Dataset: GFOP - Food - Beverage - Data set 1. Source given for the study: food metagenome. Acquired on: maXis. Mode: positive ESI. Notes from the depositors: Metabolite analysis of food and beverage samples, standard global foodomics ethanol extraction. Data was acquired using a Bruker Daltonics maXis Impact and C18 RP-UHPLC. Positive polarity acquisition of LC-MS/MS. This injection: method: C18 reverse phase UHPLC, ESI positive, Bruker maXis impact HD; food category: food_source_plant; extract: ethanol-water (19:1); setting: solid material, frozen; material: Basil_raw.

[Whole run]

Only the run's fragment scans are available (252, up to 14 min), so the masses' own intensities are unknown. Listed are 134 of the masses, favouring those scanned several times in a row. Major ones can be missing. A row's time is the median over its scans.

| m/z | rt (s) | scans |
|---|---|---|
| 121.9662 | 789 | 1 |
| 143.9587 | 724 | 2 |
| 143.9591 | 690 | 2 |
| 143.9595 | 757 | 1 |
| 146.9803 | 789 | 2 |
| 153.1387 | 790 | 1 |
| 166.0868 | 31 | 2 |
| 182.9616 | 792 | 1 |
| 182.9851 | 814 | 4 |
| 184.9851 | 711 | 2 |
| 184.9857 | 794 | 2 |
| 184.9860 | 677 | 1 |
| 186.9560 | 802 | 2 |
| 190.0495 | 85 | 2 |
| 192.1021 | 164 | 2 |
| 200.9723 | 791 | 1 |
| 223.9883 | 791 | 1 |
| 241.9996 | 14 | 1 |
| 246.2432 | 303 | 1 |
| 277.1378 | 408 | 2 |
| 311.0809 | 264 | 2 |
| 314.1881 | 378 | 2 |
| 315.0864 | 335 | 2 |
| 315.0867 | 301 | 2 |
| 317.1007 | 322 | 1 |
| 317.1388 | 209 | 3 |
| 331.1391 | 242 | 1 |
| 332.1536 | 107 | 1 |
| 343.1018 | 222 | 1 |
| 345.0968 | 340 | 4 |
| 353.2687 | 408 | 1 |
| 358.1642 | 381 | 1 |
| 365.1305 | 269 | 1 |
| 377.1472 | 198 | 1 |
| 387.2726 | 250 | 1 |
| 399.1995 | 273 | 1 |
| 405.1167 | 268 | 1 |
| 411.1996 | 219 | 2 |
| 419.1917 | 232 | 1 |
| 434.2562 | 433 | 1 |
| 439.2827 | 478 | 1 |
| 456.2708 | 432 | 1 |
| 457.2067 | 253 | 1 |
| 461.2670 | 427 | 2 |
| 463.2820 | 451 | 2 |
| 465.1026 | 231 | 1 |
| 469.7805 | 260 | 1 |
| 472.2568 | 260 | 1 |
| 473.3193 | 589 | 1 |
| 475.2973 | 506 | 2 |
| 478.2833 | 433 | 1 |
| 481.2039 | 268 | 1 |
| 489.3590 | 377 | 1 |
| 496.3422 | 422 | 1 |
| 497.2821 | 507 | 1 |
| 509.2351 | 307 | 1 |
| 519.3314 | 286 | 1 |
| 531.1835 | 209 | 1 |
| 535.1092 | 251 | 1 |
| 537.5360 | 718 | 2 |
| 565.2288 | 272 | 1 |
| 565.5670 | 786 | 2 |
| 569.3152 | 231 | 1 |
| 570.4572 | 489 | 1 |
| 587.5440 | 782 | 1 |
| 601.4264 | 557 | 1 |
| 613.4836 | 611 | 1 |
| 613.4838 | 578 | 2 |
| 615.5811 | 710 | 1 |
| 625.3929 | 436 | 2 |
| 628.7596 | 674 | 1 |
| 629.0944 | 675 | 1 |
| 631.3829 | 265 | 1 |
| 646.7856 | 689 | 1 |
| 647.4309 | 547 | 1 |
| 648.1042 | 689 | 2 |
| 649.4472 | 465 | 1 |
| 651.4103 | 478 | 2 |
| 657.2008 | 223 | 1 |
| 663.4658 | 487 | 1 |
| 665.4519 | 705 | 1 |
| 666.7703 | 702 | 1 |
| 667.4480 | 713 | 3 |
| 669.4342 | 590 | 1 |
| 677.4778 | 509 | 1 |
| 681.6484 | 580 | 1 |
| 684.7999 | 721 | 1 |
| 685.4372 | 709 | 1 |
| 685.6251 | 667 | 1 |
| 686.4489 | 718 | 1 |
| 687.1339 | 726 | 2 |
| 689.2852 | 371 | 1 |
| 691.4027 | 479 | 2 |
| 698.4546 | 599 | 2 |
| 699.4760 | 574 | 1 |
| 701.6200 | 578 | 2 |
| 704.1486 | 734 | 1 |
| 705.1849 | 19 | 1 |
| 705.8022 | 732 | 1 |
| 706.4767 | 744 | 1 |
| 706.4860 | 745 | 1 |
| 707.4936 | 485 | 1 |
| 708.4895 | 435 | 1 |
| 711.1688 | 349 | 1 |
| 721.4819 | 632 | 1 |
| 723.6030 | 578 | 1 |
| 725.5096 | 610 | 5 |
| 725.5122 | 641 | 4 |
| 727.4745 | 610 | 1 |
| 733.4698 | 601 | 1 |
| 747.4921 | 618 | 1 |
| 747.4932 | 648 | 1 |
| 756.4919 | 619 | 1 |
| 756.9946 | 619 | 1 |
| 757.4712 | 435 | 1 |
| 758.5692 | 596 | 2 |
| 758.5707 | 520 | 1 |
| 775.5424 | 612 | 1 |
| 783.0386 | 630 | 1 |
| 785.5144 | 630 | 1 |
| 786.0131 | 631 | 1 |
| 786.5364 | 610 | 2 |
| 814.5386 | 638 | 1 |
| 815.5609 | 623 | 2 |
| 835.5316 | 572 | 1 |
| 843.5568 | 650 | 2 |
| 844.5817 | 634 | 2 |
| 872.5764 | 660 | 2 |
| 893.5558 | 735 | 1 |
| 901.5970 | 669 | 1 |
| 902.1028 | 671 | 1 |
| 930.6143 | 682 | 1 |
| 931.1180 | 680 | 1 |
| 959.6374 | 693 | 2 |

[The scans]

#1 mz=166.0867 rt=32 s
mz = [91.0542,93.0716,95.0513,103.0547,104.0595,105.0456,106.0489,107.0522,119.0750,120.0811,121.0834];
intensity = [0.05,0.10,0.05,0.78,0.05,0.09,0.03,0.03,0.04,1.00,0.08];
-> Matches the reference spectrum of Phenylalanine. Formula C9H11NO2, ion [M+H]+, structure NC(Cc1ccccc1)C(=O)O.
Peak formulas, by exact mass: 91.0542 C7H7+ benzyl/tropylium; 103.0547 C8H7+ loss of CH5NO2; 120.0811 C8H10N+ phenylalanine immonium

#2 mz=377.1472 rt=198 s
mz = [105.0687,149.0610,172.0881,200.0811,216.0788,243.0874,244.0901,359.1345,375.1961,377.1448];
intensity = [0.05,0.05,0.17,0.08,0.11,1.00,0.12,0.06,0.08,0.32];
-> Level 3: C17H20N4O6 | [M+H]+ | Riboflavin or isomer | Cc1cc2nc3c(=O)[nH]c(=O)nc-3n(CC(O)C(O)C(O)CO)c2cc1C. Class: Organoheterocyclic compounds / Pteridines and derivatives.
Peak formulas, by exact mass: 200.0811 C11H10N3O+; 216.0788 C13H12O3+•; 359.1345 C17H19N4O5+ loss of H2O; 377.1448 C17H21N4O6+ precursor

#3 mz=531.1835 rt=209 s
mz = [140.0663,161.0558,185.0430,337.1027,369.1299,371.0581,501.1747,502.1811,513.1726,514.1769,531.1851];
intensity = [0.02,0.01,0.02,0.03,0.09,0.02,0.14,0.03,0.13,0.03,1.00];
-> Tentatively Clemastanin A, COc1cc(C2Oc3c(OC4OC(CO)C(O)C(O)C4O)cc(CCCO)cc3C2CO)ccc1O or a related isomer (C25H32O11, [M+Na]+). Estimated probability 0.52.
Possible structures for C25H32O11 [M+Na]+ (probability): Clemastanin A, COc1cc(C2Oc3c(OC4OC(CO)C(O)C(O)C4O)cc(CCCO)cc3C2CO)ccc1O 0.06; Massonianoside D, COc1cc(C2Oc3c(O)cc(CCCO)cc3C2CO)ccc1OC1OC(CO)C(O)C(O)C1O 0.05; not listed 0.89
Peak formulas, by exact mass: 185.0430 C6H10NaO5+; 337.1027 C18H18NaO5+; 369.1299 C19H22NaO6+; 371.0581 C13H16NaO11+; 501.1747 C24H30NaO10+ loss of CH2O; 513.1726 C25H30NaO10+ loss of H2O; 531.1851 C25H32NaO11+ precursor

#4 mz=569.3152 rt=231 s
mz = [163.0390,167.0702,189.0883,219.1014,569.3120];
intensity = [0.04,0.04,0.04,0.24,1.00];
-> [M+Na]+ of C24H50O13; best candidate, uncertain: dodecaethylene glycol, OCCOCCOCCOCCOCCOCCOCCOCCOCCOCCOCCOCCO. Another ion of the same compound would help confirm this. Estimated probability 0.68.
Peak formulas, by exact mass: 163.0390 C9H7O3+; 167.0702 C9H11O3+; 219.1014 C13H15O3+; 569.3120 C24H50NaO13+ precursor

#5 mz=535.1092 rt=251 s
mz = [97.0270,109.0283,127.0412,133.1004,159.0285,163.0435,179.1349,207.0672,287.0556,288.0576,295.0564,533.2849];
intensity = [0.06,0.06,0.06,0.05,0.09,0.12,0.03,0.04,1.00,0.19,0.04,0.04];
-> Tentatively UNII-Y21Y84KXUM, O=C(O)CC(=O)OCC1OC(Oc2c(-c3ccc(O)cc3)oc3cc(O)cc(O)c3c2=O)C(O)C(O)C1O or a related isomer (C24H22O14, [M+H]+). Estimated probability 0.66. Likely class: Flavonoids.
Peak formulas, by exact mass: 109.0283 C6H5O2+; 133.1004 C10H13+; 159.0285 C6H7O5+; 287.0556 C15H11O6+

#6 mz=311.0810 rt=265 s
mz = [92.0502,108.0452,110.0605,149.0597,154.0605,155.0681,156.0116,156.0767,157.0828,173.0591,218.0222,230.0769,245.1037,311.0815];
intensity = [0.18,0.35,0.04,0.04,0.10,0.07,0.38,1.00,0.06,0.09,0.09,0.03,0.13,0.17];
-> Sulfadimethoxine, C12H14N4O4S, [M+H]+, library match (level 2). SMILES COc1cc(NS(=O)(=O)c2ccc(N)cc2)nc(OC)n1 The spectrum does not separate it from Sulfadoxine (COc1ncnc(NS(=O)(=O)c2ccc(N)cc2)c1OC).
Peak formulas, by exact mass: 92.0502 C6H6N+; 108.0452 C6H6NO+; 110.0605 C6H8NO+; 154.0605 C6H8N3O2+; 156.0116 C6H6NO2S+; 156.0767 C6H10N3O2+; 218.0222 C6H8N3O4S+ loss of C6H7N; 245.1037 C12H13N4O2+ loss of H2O2S; 311.0815 C12H15N4O4S+ precursor

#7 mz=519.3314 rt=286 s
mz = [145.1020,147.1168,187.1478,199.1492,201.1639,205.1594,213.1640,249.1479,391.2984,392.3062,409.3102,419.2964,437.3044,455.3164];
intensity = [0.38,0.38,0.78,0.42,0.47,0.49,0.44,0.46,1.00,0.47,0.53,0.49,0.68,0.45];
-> Tentatively CC1(C)CCC2(C(=O)O)CCC3(C)C(=CCC4C5(C)CC(O)C(O)C(C)(C(=O)O)C5CCC43C)C2C1O or a related isomer (C30H46O7, [M+H]+). Estimated probability 0.68. Likely class: Prenol lipids.
Possible structures for C30H46O7 [M+H]+ (probability): CC1(C)CCC2(C(=O)O)CCC3(C)C(=CCC4C5(C)CC(O)C(O)C(C)(C(=O)O)C5CCC43C)C2C1O 0.06; Corosin, CC1CCC2(C(=O)O)CCC3(C)C(=CCC4C5(C)CC(O)C(O)C(C)(C(=O)O)C5CCC43C)C2C1(C)O 0.04; not listed 0.90
Peak formulas, by exact mass: 145.1020 C11H13+; 147.1168 C11H15+; 187.1478 C14H19+; 199.1492 C15H19+; 201.1639 C15H21+; 205.1594 C14H21O+; 213.1640 C16H21+; 249.1479 C15H21O3+; 391.2984 C28H39O+; 392.3062 C28H40O+•; 409.3102 C28H41O2+; 419.2964 C29H39O2+; 437.3044 C29H41O3+; 455.3164 C29H43O4+ loss of CH2O2 + H2O

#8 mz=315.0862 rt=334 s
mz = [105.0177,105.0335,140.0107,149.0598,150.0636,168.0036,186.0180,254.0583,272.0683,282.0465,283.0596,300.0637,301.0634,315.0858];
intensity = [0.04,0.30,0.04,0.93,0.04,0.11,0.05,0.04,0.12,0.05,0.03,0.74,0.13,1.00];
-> Tentatively Pectolinarigenin, COc1ccc(-c2cc(=O)c3c(O)c(OC)c(O)cc3o2)cc1 or a related isomer (C17H14O6, [M+H]+). Estimated probability 0.54. Likely class: Flavonoids.
Peak formulas, by exact mass: 105.0177 C3H5O4+; 105.0335 C7H5O+; 149.0598 C9H9O2+; 272.0683 C15H12O5+•; 300.0637 C16H12O6+•; 315.0858 C17H15O6+ precursor

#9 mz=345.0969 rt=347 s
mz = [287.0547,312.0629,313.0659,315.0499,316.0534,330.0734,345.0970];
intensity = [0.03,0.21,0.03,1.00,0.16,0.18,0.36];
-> [M+H]+ of Nevadensin (C18H16O7); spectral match. COc1ccc(-c2cc(=O)c3c(O)c(OC)c(O)c(OC)c3o2)cc1. Class: Flavonoids.
Peak formulas, by exact mass: 287.0547 C15H11O6+ loss of C3H6O; 312.0629 C17H12O6+•; 315.0499 C16H11O7+ loss of C2H6; 330.0734 C17H14O7+•; 345.0970 C18H17O7+ precursor

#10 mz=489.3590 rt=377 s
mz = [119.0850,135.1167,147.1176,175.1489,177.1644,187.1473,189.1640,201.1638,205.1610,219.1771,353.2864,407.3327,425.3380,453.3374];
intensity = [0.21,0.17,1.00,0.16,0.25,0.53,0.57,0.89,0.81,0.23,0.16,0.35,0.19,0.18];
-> euscaphic acid, CC1CCC2(C(=O)O)CCC3(C)C(=CCC4C5(C)CC(O)C(O)C(C)(C)C5CCC43C)C2C1(C)O or a close isomer (C30H48O5, [M+H]+). Estimated probability 0.93. Likely class: Prenol lipids.
Possible structures for C30H48O5 [M+H]+ (probability): euscaphic acid, CC1CCC2(C(=O)O)CCC3(C)C(=CCC4C5(C)CC(O)C(O)C(C)(C)C5CCC43C)C2C1(C)O 0.32; arjunic acid, CC1(C)CCC2(C(=O)O)CCC3(C)C(=CCC4C5(C)CC(O)C(O)C(C)(C)C5CCC43C)C2C1O 0.07; CC(C(=O)O)C1(O)CCC2C3=CCC4C5(C)CC(O)C(O)C(C)(C)C5CCC4(C)C3(C)CCC21C 0.04; CC1(C)CCC2(C(=O)O)CCC3(C)C(=CCC4C5(C)CC(O)C(O)C(C)(C)C5CCC43C)C2(O)C1 0.04; not listed 0.53
Peak formulas, by exact mass: 119.0850 C9H11+; 135.1167 C10H15+; 147.1176 C11H15+; 175.1489 C13H19+; 177.1644 C13H21+; 187.1473 C14H19+; 189.1640 C14H21+; 201.1638 C15H21+; 353.2864 C25H37O+; 407.3327 C29H43O+; 453.3374 C30H45O3+ loss of 2 H2O

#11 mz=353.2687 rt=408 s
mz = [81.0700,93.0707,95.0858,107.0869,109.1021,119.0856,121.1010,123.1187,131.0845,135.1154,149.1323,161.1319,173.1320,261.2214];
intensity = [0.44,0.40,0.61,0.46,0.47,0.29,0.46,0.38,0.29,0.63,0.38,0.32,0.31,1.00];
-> [M+H]+ of MG 18:3, C21H36O4. Estimated probability 0.93.
Peak formulas, by exact mass: 81.0700 C6H9+; 93.0707 C7H9+; 95.0858 C7H11+; 109.1021 C8H13+; 119.0856 C9H11+; 121.1010 C9H13+; 149.1323 C11H17+; 161.1319 C12H17+; 173.1320 C13H17+; 261.2214 C18H29O+ loss of C3H8O3

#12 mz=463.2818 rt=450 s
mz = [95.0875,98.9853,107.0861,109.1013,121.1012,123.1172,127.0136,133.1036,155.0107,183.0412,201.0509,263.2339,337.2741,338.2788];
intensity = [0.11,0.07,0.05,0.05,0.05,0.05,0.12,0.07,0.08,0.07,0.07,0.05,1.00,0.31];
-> Tentatively CCCCCC=CCC=CCCCCCCCC(=O)OCC(O)COP(=O)(O)OCC or a related isomer (C23H43O7P, [M+H]+). Estimated probability 0.53.
Possible structures for C23H43O7P [M+H]+ (probability): CCCCCC=CCC=CCCCCCCCC(=O)OCC(O)COP(=O)(O)OCC 0.41; CCCCCC=CCC=CCCCCCCCC(=O)OC(CO)COP(=O)(O)OCC (in silico) 0.05; not listed 0.54
Peak formulas, by exact mass: 98.9853 H4O4P+; 107.0861 C8H11+; 109.1013 C8H13+; 121.1012 C9H13+; 123.1172 C9H15+; 155.0107 C3H8O5P+; 183.0412 C5H12O5P+; 337.2741 C21H37O3+

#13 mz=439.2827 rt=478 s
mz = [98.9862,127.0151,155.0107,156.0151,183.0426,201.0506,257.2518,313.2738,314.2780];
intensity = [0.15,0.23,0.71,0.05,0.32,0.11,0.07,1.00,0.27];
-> Tentatively CCCCCCCCCCCCCCCC(=O)OCC(O)COP(=O)(O)OCC or a related isomer (C21H43O7P, [M+H]+). Estimated probability 0.69. Likely class: Glycerophospholipids.
Peak formulas, by exact mass: 127.0151 C2H8O4P+; 155.0107 C3H8O5P+; 183.0426 C5H12O5P+; 313.2738 C19H37O3+

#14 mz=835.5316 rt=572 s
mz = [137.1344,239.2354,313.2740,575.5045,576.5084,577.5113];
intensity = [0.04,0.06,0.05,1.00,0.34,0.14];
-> Tentatively the lipid PI 34:2 (C43H79O13P, [M+H]+). Estimated probability 0.64.
Peak formulas, by exact mass: 313.2740 C19H37O3+; 575.5045 C37H67O4+

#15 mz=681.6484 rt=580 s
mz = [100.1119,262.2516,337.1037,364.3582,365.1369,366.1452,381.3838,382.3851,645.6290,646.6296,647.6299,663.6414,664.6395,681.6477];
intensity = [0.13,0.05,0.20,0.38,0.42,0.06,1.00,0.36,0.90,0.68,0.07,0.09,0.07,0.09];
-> Tentatively CCCCCCC(O)CCCCCCCCCCC(=O)NCCCCCCNC(=O)CCCCCCCCCCC(O)CCCCCC or a related isomer (C42H84N2O4, [M+H]+). Estimated probability 0.50. Likely class: Fatty Acyls.
Peak formulas, by exact mass: 100.1119 C6H14N+; 262.2516 C18H32N+; 364.3582 C24H46NO+; 381.3838 C24H49N2O+; 645.6290 C42H81N2O2+ loss of 2 H2O; 663.6414 C42H83N2O3+ loss of H2O; 681.6477 C42H85N2O4+ precursor

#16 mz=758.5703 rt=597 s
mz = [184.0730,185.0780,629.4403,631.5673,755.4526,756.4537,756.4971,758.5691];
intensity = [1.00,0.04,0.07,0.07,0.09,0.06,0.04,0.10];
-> PC 34:2, C42H80NO8P, [M+H]+; phosphatidylcholine by its class-specific fragments.
Peak formulas, by exact mass: 184.0730 C5H15NO4P+; 631.5673 C41H75O4+; 758.5691 C42H81NO8P+ precursor

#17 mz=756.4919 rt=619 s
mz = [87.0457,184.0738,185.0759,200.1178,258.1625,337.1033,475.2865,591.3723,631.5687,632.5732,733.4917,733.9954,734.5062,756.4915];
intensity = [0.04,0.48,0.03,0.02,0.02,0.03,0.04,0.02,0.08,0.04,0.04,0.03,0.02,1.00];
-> Tentatively the lipid PC 36:8 (C44H72NO8P, [M+H-H2O]+). This scan alone may not settle the call. Estimated probability 0.66.
Peak formulas, by exact mass: 184.0738 C5H15NO4P+; 475.2865 C31H39O4+; 756.4915 C44H71NO7P+ precursor

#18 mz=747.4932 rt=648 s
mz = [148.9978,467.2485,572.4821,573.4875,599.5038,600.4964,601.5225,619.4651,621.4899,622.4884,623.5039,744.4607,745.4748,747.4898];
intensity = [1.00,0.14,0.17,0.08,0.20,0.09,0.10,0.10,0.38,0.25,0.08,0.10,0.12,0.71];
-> Tentatively CCCCCC=CCC=CCCCCCCCC(=O)OCC(COP(=O)(O)OCC)OC(=O)CCCCCCCC=CCC=CCCCCC or a related isomer (C41H73O8P, [M+Na]+). Estimated probability 0.50.
Peak formulas, by exact mass: 148.9978 C2H7NaO4P+; 572.4821 C37H64O4+•; 601.5225 C39H69O4+; 623.5039 C39H68NaO4+; 747.4898 C41H73NaO8P+ precursor

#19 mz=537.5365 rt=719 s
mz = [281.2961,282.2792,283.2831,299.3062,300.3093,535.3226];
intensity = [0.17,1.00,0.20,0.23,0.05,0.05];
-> Tentatively N-[2-(hexadecanoylamino)ethyl]hexadecanamide, CCCCCCCCCCCCCCCC(=O)NCCNC(=O)CCCCCCCCCCCCCCC or a related isomer (C34H68N2O2, [M+H]+). Estimated probability 0.68. Likely class: Fatty Acyls.
Peak formulas, by exact mass: 281.2961 C18H37N2+; 282.2792 C18H36NO+; 299.3062 C18H39N2O+

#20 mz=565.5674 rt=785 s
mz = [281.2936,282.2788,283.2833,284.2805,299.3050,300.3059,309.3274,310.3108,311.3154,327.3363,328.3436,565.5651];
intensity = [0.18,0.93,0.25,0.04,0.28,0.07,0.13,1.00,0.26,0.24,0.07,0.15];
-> Tentatively N-[2-(hexadecanoylamino)ethyl]octadecanamide, CCCCCCCCCCCCCCCCCC(=O)NCCNC(=O)CCCCCCCCCCCCCCC or a related isomer (C36H72N2O2, [M+H]+). Estimated probability 0.64. Likely class: Fatty Acyls.
Peak formulas, by exact mass: 281.2936 C18H37N2+; 282.2788 C18H36NO+; 299.3050 C18H39N2O+; 309.3274 C20H41N2+; 310.3108 C20H40NO+; 327.3363 C20H43N2O+; 565.5651 C36H73N2O2+ precursor

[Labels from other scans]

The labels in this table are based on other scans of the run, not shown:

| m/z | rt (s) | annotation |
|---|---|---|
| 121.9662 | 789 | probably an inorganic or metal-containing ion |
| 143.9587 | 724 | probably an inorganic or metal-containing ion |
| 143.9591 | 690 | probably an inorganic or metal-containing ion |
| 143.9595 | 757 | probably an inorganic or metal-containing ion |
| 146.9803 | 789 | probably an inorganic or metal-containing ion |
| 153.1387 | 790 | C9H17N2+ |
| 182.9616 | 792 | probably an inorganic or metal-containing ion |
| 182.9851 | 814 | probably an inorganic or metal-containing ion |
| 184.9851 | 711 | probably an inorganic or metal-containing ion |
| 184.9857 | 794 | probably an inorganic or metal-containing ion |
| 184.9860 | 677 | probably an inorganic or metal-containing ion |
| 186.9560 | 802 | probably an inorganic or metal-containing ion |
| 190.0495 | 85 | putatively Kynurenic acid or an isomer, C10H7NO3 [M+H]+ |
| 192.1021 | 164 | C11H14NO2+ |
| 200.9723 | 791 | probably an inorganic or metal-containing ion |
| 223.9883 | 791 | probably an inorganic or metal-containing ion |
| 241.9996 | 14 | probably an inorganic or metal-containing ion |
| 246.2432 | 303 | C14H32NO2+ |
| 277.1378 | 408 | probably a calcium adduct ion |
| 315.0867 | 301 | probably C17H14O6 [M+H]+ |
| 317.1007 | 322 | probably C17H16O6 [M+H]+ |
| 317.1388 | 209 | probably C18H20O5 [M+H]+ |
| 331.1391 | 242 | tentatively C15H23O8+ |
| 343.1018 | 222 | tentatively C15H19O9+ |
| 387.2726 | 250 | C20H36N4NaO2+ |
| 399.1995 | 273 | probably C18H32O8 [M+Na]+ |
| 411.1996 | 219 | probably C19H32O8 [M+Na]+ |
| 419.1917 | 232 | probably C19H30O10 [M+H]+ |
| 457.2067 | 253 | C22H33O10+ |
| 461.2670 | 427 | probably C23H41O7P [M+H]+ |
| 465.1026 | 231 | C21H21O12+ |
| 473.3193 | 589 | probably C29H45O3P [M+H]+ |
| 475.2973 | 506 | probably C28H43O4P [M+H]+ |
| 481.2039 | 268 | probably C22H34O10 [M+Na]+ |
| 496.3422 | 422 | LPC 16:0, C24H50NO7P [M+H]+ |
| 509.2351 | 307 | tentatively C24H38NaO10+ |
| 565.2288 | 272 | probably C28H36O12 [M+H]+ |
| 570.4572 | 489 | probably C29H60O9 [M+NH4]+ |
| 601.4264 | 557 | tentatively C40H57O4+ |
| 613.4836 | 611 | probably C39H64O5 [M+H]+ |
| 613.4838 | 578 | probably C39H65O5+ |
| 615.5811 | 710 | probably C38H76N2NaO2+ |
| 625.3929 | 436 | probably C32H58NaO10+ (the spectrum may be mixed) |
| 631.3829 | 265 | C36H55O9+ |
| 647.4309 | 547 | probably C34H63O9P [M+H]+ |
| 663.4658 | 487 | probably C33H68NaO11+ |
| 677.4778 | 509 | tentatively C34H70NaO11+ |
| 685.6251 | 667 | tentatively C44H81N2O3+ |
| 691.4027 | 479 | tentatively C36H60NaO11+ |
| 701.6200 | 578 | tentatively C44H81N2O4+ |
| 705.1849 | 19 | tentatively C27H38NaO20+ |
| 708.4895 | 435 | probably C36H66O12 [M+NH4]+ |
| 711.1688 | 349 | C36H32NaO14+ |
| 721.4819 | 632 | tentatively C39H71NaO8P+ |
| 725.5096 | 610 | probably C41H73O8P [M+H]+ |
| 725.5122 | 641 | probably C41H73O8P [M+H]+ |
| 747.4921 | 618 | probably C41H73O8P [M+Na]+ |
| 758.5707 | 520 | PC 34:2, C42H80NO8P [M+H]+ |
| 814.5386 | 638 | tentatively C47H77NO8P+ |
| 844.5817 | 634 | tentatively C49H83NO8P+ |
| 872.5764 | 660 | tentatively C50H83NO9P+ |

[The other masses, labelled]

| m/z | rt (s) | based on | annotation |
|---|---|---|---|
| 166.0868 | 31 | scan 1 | putatively Phenylalanine, C9H11NO2 [M+H]+ |
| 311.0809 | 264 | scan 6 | putatively Sulfadimethoxine or an isomer, C12H14N4O4S [M+H]+, often an added standard |
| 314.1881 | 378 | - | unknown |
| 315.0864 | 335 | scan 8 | tentatively Pectolinarigenin or an isomer, C17H14O6 [M+H]+ |
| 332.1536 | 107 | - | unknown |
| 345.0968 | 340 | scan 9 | putatively Nevadensin, C18H16O7 [M+H]+ |
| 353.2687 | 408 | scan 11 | MG 18:3, C21H36O4 [M+H]+ |
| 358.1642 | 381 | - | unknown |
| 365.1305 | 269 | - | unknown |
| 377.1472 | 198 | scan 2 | tentatively Riboflavin or an isomer, C17H20N4O6 [M+H]+ |
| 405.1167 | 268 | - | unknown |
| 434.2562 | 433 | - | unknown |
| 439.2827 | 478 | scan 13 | tentatively CCCCCCCCCCCCCCCC(=O)OCC(O)COP(=O)(O)OCC or an isomer, C21H43O7P [M+H]+ |
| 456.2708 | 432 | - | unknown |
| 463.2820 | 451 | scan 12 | tentatively CCCCCC=CCC=CCCCCCCCC(=O)OCC(O)COP(=O)(O)OCC or an isomer, C23H43O7P [M+H]+ |
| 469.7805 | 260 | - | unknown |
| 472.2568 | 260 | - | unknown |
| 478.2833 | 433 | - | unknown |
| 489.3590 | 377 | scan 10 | euscaphic acid or an isomer, C30H48O5 [M+H]+ |
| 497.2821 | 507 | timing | probably [M+Na]+ of the molecule that gives 475.2973 (C28H43O4P) |
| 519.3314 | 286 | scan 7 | tentatively CC1(C)CCC2(C(=O)O)CCC3(C)C(=CCC4C5(C)CC(O)C(O)C(C)(C(=O)O)C5CCC43C)C2C1O or an isomer, C30H46O7 [M+H]+ |
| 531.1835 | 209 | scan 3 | tentatively Clemastanin A or an isomer, C25H32O11 [M+Na]+ |
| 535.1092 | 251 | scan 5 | tentatively UNII-Y21Y84KXUM or an isomer, C24H22O14 [M+H]+ |
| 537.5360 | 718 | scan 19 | tentatively N-[2-(hexadecanoylamino)ethyl]hexadecanamide or an isomer, C34H68N2O2 [M+H]+, usually a lab contaminant |
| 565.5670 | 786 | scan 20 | tentatively N-[2-(hexadecanoylamino)ethyl]octadecanamide or an isomer, C36H72N2O2 [M+H]+, usually a lab contaminant |
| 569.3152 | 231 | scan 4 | tentatively dodecaethylene glycol, C24H50O13 [M+Na]+, usually a lab contaminant |
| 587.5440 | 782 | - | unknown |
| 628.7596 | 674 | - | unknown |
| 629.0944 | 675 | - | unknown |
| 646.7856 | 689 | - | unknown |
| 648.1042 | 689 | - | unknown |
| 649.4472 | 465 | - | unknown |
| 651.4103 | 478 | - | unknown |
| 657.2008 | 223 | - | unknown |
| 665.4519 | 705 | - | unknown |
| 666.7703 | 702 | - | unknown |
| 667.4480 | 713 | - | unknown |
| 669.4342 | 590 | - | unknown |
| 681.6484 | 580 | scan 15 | tentatively CCCCCCC(O)CCCCCCCCCCC(=O)NCCCCCCNC(=O)CCCCCCCCCCC(O)CCCCCC or an isomer, C42H84N2O4 [M+H]+, usually a lab contaminant |
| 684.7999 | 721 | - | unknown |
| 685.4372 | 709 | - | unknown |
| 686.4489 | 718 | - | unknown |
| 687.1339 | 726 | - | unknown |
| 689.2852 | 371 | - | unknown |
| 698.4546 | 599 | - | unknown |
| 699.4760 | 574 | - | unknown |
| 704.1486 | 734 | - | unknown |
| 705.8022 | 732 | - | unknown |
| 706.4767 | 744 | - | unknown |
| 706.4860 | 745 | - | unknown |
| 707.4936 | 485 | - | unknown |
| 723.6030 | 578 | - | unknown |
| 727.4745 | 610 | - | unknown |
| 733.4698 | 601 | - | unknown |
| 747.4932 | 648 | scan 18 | tentatively CCCCCC=CCC=CCCCCCCCC(=O)OCC(COP(=O)(O)OCC)OC(=O)CCCCCCCC=CCC=CCCCCC or an isomer, C41H73O8P [M+Na]+ |
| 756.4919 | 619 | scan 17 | tentatively PC 36:8, C44H72NO8P [M+H-H2O]+ |
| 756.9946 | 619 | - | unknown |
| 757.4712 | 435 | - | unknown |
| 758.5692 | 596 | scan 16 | PC 34:2, C42H80NO8P [M+H]+ |
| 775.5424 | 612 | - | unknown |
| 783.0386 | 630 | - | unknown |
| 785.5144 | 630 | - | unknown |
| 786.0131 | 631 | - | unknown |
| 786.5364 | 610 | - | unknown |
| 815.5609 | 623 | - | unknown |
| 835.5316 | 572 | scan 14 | tentatively PI 34:2, C43H79O13P [M+H]+ |
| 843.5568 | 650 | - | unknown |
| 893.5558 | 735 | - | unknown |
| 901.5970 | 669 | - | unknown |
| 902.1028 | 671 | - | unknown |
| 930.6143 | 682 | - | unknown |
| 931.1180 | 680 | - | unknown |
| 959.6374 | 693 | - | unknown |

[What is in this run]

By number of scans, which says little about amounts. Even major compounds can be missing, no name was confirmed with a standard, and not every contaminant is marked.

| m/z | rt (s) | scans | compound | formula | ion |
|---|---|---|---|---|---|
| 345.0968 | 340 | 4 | putatively Nevadensin | C18H16O7 | [M+H]+ |
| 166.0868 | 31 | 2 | putatively Phenylalanine | C9H11NO2 | [M+H]+ |
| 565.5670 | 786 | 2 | tentatively N-[2-(hexadecanoylamino)ethyl]octadecanamide or an isomer, usually a lab contaminant | C36H72N2O2 | [M+H]+ |
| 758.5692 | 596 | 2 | PC 34:2 | C42H80NO8P | [M+H]+ |
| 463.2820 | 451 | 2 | tentatively CCCCCC=CCC=CCCCCCCCC(=O)OCC(O)COP(=O)(O)OCC or an isomer | C23H43O7P | [M+H]+ |
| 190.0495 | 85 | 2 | putatively Kynurenic acid or an isomer | C10H7NO3 | [M+H]+ |
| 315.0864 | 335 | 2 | tentatively Pectolinarigenin or an isomer | C17H14O6 | [M+H]+ |
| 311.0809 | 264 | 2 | putatively Sulfadimethoxine or an isomer, often an added standard | C12H14N4O4S | [M+H]+ |
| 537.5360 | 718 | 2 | tentatively N-[2-(hexadecanoylamino)ethyl]hexadecanamide or an isomer, usually a lab contaminant | C34H68N2O2 | [M+H]+ |
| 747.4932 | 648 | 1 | tentatively CCCCCC=CCC=CCCCCCCCC(=O)OCC(COP(=O)(O)OCC)OC(=O)CCCCCCCC=CCC=CCCCCC or an isomer | C41H73O8P | [M+Na]+ |
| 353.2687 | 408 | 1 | MG 18:3 | C21H36O4 | [M+H]+ |
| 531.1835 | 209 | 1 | tentatively Clemastanin A or an isomer | C25H32O11 | [M+Na]+ |
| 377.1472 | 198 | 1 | tentatively Riboflavin or an isomer | C17H20N4O6 | [M+H]+ |
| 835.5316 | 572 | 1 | tentatively PI 34:2 | C43H79O13P | [M+H]+ |
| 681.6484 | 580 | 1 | tentatively CCCCCCC(O)CCCCCCCCCCC(=O)NCCCCCCNC(=O)CCCCCCCCCCC(O)CCCCCC or an isomer, usually a lab contaminant | C42H84N2O4 | [M+H]+ |
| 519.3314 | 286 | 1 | tentatively CC1(C)CCC2(C(=O)O)CCC3(C)C(=CCC4C5(C)CC(O)C(O)C(C)(C(=O)O)C5CCC43C)C2C1O or an isomer | C30H46O7 | [M+H]+ |
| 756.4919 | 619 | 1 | tentatively PC 36:8 | C44H72NO8P | [M+H-H2O]+ |
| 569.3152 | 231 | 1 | tentatively dodecaethylene glycol, usually a lab contaminant | C24H50O13 | [M+Na]+ |
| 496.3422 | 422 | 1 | LPC 16:0 | C24H50NO7P | [M+H]+ |
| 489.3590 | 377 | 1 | euscaphic acid or an isomer | C30H48O5 | [M+H]+ |
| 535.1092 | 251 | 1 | tentatively UNII-Y21Y84KXUM or an isomer | C24H22O14 | [M+H]+ |
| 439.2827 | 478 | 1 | tentatively CCCCCCCCCCCCCCCC(=O)OCC(O)COP(=O)(O)OCC or an isomer | C21H43O7P | [M+H]+ |